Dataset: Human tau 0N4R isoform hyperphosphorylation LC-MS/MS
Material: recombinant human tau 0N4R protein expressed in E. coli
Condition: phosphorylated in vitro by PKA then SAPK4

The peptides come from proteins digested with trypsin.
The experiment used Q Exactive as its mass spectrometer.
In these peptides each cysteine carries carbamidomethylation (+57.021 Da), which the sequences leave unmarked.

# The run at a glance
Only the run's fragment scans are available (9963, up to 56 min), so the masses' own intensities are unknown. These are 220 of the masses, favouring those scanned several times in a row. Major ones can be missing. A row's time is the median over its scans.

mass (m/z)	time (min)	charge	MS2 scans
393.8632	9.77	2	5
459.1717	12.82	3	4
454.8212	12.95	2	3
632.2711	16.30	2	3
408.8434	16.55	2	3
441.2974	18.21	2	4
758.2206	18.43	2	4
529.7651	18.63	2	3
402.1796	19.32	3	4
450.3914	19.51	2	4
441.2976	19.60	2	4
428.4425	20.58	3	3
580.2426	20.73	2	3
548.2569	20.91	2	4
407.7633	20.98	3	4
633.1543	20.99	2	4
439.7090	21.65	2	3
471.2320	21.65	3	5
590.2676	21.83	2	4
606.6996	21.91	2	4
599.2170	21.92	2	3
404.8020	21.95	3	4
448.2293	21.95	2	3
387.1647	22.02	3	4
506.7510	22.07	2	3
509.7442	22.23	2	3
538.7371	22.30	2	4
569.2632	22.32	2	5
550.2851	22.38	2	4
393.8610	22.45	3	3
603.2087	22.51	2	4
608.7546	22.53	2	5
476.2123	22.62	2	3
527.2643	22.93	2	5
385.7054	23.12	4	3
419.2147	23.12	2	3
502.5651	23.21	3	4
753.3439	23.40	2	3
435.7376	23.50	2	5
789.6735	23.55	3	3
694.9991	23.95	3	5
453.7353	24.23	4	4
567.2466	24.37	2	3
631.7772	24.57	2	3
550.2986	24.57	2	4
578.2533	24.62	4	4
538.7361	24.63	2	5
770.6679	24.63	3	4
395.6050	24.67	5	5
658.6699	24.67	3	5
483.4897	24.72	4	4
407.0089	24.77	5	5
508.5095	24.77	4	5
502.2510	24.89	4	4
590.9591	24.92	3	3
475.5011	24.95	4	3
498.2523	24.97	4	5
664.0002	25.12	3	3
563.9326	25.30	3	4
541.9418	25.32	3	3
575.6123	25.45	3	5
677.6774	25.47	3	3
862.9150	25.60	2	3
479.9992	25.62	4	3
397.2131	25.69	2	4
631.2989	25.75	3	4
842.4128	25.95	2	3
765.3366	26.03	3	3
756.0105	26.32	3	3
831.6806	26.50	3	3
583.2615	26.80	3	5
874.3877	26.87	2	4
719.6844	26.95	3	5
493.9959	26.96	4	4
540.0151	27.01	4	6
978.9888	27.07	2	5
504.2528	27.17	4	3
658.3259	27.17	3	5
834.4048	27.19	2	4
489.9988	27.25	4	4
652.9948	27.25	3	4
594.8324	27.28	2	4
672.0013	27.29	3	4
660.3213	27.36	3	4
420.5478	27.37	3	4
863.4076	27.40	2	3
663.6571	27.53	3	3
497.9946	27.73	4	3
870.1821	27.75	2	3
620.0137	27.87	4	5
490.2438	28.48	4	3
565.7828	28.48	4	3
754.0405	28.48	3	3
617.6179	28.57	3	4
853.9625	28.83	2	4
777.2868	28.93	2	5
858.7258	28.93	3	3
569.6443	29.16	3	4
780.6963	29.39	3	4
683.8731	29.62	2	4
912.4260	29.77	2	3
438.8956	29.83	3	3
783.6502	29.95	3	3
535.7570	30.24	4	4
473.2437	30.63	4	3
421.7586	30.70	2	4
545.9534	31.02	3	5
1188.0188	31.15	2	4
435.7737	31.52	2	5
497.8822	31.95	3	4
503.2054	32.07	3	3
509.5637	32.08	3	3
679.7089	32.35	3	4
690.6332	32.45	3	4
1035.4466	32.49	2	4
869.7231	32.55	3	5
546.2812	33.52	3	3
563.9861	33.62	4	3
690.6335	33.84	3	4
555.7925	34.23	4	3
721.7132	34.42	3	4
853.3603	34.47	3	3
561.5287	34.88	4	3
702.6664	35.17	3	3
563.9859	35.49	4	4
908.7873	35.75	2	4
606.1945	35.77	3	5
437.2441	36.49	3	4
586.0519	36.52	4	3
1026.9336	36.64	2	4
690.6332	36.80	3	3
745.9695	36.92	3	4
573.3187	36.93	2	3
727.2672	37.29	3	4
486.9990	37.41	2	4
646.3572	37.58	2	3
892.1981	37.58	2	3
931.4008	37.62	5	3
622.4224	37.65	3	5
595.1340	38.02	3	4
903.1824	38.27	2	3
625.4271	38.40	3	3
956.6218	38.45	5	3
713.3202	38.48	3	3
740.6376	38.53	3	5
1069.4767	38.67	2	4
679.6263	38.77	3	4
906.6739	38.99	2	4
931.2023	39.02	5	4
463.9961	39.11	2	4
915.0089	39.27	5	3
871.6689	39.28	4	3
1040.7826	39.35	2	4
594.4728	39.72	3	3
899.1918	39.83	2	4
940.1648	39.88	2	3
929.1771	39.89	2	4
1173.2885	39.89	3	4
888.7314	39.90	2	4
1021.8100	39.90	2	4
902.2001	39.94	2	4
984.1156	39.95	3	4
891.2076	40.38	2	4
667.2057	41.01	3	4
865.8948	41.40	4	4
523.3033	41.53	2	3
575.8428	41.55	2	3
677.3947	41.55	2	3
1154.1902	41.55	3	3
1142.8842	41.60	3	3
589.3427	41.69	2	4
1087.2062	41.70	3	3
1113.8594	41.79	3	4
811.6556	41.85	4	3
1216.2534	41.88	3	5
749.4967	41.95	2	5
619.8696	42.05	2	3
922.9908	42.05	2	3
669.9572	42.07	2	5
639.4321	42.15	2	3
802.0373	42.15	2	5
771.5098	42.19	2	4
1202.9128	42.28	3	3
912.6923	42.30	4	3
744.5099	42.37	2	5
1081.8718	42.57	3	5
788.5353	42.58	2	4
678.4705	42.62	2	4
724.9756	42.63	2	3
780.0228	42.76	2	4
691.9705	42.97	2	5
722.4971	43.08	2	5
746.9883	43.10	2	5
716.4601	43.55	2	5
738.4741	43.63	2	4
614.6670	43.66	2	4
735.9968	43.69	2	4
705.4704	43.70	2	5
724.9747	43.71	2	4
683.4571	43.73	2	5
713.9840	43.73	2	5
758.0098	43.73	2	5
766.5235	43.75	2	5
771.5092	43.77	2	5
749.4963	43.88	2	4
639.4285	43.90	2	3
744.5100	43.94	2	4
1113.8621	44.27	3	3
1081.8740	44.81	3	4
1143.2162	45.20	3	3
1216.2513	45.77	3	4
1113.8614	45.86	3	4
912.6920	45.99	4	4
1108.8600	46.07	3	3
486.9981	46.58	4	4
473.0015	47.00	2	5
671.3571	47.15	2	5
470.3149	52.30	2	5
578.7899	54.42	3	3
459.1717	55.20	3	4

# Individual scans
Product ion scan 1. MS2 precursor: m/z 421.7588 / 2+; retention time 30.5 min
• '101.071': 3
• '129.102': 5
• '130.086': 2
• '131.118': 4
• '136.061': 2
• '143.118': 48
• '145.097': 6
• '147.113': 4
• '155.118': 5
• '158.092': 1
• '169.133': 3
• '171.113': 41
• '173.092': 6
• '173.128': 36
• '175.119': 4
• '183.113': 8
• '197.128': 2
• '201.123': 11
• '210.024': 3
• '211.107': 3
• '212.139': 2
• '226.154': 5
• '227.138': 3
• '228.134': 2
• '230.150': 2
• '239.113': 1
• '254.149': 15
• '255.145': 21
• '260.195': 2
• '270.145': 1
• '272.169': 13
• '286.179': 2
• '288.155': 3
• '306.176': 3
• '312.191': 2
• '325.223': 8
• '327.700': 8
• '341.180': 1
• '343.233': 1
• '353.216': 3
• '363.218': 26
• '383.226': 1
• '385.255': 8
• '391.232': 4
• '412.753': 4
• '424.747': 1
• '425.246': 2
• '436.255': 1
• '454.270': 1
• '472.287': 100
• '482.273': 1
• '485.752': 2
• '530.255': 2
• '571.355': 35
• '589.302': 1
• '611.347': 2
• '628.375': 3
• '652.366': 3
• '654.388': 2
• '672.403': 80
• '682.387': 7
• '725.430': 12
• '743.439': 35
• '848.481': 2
Peaks accounted for: y1 = 175.119 | y2 = 272.169 | y3 = 385.255 | y4 = 472.287 | y5 2+ = 286.179 | y6 = 672.403 | y7 = 743.439 | b2 = 171.113 | y1-NH3 = 158.092 | y2-NH3 = 255.145 | y4-NH3 2+ = 228.134 | y6-H2O = 654.388 | y6-H2O 2+ = 327.700 | y7-H2O = 725.430 | y7-H2O 2+ = 363.218 | b3-H2O = 254.149 | b4-H2O = 353.216 | a2 = 143.118 | p-H2O 2+ = 412.753 | int. AT-CO = 145.097 | int. AT = 173.092 | int. TV-CO = 173.128 | int. TV-H2O = 183.113 | int. TV = 201.123 | int. TVS-H2O = 270.145 | int. TVS = 288.155
Match: VATVSLPR (prob. 0.99)

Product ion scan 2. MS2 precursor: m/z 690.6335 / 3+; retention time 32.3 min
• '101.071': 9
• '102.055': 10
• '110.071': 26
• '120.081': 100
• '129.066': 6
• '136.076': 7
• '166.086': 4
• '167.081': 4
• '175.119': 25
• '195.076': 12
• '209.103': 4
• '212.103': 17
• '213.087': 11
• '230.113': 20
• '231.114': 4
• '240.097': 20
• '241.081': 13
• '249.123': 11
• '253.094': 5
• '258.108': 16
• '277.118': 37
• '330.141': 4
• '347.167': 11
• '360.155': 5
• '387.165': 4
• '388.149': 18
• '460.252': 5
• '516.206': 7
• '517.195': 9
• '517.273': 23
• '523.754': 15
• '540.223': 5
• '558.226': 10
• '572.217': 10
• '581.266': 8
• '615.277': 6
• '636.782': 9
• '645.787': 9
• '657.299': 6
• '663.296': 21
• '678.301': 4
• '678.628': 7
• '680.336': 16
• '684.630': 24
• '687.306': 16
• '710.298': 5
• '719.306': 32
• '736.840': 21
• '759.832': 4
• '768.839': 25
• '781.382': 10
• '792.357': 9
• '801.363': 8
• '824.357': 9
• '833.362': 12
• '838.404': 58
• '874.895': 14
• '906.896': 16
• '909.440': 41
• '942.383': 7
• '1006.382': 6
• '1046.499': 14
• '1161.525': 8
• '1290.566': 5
Peaks accounted for: y1 = 175.119 | y3 = 347.167 | y4 = 460.252 | y5 = 517.273 | y6 = 680.336 | y7 = 781.382 | y8 = 838.404 | y9 = 909.440 | y10 = 1046.499 | y10 2+ = 523.754 | y11 = 1161.525 | y11 2+ = 581.266 | y12 = 1290.566 | y12 2+ = 645.787 | y13 2+ = 719.306 | y14 2+ = 768.839 | y15 2+ = 833.362 | y16 2+ = 906.896 | b2 = 258.108 | y3-NH3 = 330.141 | y12-H2O 2+ = 636.782 | y13-CH4SO 2+ = 687.306 | y13-H2O 2+ = 710.298 | y14-CH4SO 2+ = 736.840 | y14-H2O 2+ = 759.832 | y15-CH4SO 2+ = 801.363 | y15-H2O 2+ = 824.357 | y16-CH4SO 2+ = 874.895 | b2-H2O = 240.097 | b2-NH3 = 241.081 | b3-H2O = 387.165 | b3-NH3 = 388.149 | b4-H2O = 516.206 | b4-NH3 = 517.195 | b5-H2O = 615.277 | b8-H2O = 1006.382 | a1 = 101.071 | a2 = 230.113 | p-H2O 3+ = 684.630 | int. AG = 129.066 | int. HA = 209.103 | int. EF-CO = 249.123 | int. DH = 253.094 | int. EF = 277.118 | immonium E = 102.055 | immonium H = 110.071 | immonium F = 120.081 | immonium Y = 136.076
Match: QEFEVM[Oxidation]EDHAGTYGLGDR (prob. 0.99)

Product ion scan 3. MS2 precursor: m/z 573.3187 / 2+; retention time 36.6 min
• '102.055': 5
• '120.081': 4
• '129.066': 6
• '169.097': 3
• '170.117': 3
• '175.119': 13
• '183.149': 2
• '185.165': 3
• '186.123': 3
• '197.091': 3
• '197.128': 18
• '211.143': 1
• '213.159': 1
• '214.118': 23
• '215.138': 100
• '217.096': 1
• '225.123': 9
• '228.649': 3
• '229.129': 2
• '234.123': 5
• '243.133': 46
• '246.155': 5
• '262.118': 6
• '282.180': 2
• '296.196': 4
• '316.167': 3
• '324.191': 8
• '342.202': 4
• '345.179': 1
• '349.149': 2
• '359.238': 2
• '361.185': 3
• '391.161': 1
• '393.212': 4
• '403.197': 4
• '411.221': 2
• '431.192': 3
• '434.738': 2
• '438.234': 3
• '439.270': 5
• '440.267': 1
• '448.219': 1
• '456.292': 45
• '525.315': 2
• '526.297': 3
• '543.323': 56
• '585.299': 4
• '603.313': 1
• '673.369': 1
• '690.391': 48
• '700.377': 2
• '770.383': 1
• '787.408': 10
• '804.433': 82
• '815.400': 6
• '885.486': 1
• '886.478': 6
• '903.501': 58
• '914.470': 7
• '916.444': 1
Peaks accounted for: y1 = 175.119 | y2 = 246.155 | y3 = 359.238 | y4 = 456.292 | y5 = 543.323 | y6 = 690.391 | y7 = 804.433 | y8 = 903.501 | b2 = 243.133 | b3 = 342.202 | b5 = 603.313 | y2-NH3 = 229.129 | y4-NH3 = 439.270 | y5-H2O = 525.315 | y5-NH3 = 526.297 | y6-NH3 = 673.369 | y8-H2O = 885.486 | y8-NH3 = 886.478 | b2-H2O = 225.123 | b3-H2O = 324.191 | b4-H2O = 438.234 | b5-H2O = 585.299 | a1 = 102.055 | a2 = 215.138 | int. PI-CO = 183.149 | int. IV-CO = 185.165 | int. VN-CO = 186.123 | int. PI = 211.143 | int. IV = 213.159 | int. VN = 214.118 | int. NF-CO = 234.123 | int. NF = 262.118 | int. PIA = 282.180 | int. NFS = 349.149 | int. VNF = 361.185 | int. VNFS = 448.219 | immonium F = 120.081
Match: EIVNFSPIAR (prob. 0.99)

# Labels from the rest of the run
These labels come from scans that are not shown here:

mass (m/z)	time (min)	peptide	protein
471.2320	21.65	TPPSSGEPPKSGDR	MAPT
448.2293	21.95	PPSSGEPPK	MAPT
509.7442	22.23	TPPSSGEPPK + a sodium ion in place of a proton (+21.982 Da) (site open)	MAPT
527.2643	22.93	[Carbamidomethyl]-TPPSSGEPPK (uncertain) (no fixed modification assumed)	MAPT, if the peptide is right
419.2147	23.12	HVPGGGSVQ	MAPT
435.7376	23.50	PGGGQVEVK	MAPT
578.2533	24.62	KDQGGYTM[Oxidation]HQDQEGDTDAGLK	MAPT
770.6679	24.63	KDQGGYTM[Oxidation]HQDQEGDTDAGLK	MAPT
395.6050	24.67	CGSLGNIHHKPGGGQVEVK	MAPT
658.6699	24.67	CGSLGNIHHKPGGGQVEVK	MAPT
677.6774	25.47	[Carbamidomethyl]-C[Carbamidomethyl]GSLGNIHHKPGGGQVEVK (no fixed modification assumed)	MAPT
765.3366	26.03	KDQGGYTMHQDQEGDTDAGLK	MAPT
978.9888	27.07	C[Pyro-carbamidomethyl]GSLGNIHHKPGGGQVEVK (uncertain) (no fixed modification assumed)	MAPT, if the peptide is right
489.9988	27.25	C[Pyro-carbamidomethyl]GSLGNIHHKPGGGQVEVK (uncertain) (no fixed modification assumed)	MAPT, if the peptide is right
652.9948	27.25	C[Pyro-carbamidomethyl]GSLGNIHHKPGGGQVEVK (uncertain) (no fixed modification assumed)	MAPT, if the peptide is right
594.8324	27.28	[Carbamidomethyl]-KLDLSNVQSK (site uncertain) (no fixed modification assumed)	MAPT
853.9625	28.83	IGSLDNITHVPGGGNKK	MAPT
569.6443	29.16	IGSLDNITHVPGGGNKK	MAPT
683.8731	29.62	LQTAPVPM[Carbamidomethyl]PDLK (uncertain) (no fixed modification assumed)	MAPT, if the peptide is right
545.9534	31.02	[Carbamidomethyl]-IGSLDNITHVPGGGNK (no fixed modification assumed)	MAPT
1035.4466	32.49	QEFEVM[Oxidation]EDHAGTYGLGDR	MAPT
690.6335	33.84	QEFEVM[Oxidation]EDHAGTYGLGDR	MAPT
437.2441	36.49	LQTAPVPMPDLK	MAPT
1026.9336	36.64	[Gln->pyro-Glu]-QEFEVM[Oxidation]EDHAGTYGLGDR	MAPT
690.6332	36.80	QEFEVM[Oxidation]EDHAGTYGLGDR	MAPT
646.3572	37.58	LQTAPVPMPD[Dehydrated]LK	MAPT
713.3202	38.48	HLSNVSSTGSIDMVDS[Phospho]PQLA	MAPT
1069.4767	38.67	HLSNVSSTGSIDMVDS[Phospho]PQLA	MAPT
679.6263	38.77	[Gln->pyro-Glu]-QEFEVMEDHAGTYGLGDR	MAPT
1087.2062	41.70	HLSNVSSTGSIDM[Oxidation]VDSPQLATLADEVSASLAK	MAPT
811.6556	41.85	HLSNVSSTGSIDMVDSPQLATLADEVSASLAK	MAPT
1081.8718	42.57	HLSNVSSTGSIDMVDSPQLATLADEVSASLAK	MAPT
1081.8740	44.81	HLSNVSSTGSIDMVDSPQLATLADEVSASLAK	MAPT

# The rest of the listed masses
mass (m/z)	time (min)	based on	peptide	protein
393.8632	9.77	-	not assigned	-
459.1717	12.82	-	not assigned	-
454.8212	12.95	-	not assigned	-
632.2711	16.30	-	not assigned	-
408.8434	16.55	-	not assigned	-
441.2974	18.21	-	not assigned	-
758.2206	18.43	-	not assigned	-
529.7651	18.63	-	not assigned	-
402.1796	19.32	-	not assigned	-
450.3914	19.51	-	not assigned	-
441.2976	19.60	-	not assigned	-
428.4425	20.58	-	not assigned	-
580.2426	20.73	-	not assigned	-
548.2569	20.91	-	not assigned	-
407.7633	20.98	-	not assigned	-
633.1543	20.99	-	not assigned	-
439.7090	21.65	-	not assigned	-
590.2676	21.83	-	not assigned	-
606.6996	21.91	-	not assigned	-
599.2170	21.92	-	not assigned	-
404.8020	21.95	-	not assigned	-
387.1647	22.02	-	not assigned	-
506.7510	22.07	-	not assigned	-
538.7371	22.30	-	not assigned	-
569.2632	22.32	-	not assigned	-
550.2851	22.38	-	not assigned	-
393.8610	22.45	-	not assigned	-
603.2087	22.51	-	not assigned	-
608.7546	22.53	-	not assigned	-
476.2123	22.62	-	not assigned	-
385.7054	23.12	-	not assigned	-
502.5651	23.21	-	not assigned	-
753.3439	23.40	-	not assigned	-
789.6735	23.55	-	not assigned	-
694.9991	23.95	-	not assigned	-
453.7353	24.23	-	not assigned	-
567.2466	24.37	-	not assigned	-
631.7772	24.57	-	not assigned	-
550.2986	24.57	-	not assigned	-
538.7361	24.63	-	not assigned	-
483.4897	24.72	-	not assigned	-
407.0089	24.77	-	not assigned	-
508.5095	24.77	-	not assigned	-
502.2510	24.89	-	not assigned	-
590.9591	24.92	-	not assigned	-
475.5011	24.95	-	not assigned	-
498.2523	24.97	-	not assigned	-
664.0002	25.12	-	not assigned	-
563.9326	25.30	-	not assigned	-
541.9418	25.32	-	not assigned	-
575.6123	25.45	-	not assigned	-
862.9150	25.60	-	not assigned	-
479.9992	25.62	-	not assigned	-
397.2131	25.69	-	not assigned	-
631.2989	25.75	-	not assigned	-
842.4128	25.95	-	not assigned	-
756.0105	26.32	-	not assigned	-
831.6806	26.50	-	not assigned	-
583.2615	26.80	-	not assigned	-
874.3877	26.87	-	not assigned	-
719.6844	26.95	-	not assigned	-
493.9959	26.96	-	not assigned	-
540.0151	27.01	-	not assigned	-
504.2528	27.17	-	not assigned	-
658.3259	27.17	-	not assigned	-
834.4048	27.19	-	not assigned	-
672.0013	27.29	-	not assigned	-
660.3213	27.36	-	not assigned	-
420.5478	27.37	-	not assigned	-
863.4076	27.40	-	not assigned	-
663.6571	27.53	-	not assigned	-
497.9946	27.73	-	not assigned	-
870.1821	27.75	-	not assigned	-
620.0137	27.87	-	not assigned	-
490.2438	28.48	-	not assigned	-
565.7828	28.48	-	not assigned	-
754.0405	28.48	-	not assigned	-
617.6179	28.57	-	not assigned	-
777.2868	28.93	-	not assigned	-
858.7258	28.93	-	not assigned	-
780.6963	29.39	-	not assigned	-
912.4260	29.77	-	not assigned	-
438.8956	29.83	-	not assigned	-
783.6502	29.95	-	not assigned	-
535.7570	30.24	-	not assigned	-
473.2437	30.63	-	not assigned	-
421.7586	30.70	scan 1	VATVSLPR	Trypsin (P00761) of Sus scrofa, a contaminant
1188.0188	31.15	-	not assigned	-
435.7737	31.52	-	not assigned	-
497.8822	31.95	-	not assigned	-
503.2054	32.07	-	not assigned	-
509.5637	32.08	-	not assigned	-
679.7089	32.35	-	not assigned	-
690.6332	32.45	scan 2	QEFEVM[Oxidation]EDHAGTYGLGDR	MAPT
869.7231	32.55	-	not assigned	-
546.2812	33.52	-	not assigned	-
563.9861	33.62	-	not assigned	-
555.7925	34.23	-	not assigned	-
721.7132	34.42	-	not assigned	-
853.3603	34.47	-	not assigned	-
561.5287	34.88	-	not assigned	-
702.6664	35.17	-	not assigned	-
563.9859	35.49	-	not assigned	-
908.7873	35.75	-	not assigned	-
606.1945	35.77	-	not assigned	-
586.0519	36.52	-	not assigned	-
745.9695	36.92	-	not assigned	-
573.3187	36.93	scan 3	EIVNFSPIAR	MAPK13
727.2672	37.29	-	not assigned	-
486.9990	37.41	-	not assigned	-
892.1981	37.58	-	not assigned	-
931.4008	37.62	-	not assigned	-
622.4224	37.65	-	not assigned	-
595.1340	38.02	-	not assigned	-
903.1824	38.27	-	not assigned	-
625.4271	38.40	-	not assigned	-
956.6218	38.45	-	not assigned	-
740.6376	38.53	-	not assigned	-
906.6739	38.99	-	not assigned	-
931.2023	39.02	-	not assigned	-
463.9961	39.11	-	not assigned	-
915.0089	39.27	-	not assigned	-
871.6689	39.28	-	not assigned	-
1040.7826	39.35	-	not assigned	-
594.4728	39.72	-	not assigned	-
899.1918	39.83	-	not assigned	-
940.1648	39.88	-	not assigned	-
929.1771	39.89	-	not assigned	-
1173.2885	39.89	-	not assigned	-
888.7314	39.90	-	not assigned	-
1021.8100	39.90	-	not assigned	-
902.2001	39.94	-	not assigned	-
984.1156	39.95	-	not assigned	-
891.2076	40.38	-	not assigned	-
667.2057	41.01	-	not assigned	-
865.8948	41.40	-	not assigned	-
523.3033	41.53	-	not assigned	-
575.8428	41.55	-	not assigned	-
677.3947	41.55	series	likely an ethoxylated polymer, in a series with steps of C2H4O	-
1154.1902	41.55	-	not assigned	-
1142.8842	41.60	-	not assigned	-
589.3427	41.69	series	likely an ethoxylated polymer, in a series with steps of C2H4O	-
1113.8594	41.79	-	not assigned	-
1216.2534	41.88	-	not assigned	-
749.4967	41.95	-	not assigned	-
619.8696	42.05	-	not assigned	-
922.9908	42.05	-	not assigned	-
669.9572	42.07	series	likely an ethoxylated polymer, in a series with steps of C2H4O	-
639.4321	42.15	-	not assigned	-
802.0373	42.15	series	likely an ethoxylated polymer, in a series with steps of C2H4O	-
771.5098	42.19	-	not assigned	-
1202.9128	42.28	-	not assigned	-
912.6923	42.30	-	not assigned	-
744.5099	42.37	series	likely an ethoxylated polymer, in a series with steps of C2H4O	-
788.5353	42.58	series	likely an ethoxylated polymer, in a series with steps of C2H4O	-
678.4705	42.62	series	likely an ethoxylated polymer, in a series with steps of C2H4O	-
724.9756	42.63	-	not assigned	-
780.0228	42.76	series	likely an ethoxylated polymer, in a series with steps of C2H4O	-
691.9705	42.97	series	likely an ethoxylated polymer, in a series with steps of C2H4O	-
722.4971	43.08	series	likely an ethoxylated polymer, in a series with steps of C2H4O	-
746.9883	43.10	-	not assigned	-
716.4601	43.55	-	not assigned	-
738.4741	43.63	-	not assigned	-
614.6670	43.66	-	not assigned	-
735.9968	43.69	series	likely an ethoxylated polymer, in a series with steps of C2H4O	-
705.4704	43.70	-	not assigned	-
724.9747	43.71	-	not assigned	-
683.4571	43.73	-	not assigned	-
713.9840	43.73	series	likely an ethoxylated polymer, in a series with steps of C2H4O	-
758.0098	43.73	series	likely an ethoxylated polymer, in a series with steps of C2H4O	-
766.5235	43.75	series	likely an ethoxylated polymer, in a series with steps of C2H4O	-
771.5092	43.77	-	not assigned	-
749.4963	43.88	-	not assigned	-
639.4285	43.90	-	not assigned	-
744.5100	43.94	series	likely an ethoxylated polymer, in a series with steps of C2H4O	-
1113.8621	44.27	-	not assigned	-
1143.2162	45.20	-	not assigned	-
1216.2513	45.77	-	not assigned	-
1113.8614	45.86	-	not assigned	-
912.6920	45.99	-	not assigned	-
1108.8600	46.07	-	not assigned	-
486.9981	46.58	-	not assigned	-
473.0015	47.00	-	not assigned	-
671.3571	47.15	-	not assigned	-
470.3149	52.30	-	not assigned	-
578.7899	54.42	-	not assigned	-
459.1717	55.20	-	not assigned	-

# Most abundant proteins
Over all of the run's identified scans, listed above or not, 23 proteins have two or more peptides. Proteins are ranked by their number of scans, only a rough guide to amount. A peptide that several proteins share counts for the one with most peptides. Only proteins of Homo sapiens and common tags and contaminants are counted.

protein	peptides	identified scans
Microtubule-associated protein tau (MAPT, P10636)	197	1517
Trypsin (P00761, Sus scrofa), a common contaminant	23	66
Keratin, type II cytoskeletal 1 (KRT1, P04264), a common contaminant	36	52
Mitogen-activated protein kinase 13 (MAPK13, O15264)	27	43
Keratin, type I cytoskeletal 9 (KRT9, P35527), a common contaminant	27	36
Keratin, type I cytoskeletal 10 (KRT10, P13645), a common contaminant	20	33
Keratin, type II cytoskeletal 2 epidermal (KRT2, P35908), a common contaminant	16	20
Hornerin (HRNR, Q86YZ3), a common contaminant	8	13
Alpha-2-macroglobulin (A2M, P01023)	6	13
Keratin, type II cytoskeletal 5 (KRT5, P13647), a common contaminant	9	9
Complement C3 (C3, P01024)	5	9
Keratin, type I cytoskeletal 14 (KRT14, P02533), a common contaminant	7	8
Alpha-S1-casein (CSN1S1, P02662, Bos taurus), a common contaminant	6	6
Keratin, type II cytoskeletal 6A (KRT6A, P02538), a common contaminant	4	4
Apolipoprotein B-100 (APOB, P04114)	3	3
Ras-related C3 botulinum toxin substrate 1 (RAC1, P63000) (or a close relative)	3	3
Filaggrin-2 (FLG2, Q5D862), a common contaminant	3	3
Desmoplakin (DSP, P15924)	2	2
Junction plakoglobin (JUP, P14923)	2	2
Keratin, type I cytoskeletal 16 (KRT16, P08779), a common contaminant	2	2
Small ribosomal subunit protein uS12 (RPS23, P62266)	2	2
Albumin (ALB, P02769, Bos taurus), a common contaminant	2	2
Beta-lactoglobulin (LGB, P02754, Bos taurus), a common contaminant	2	2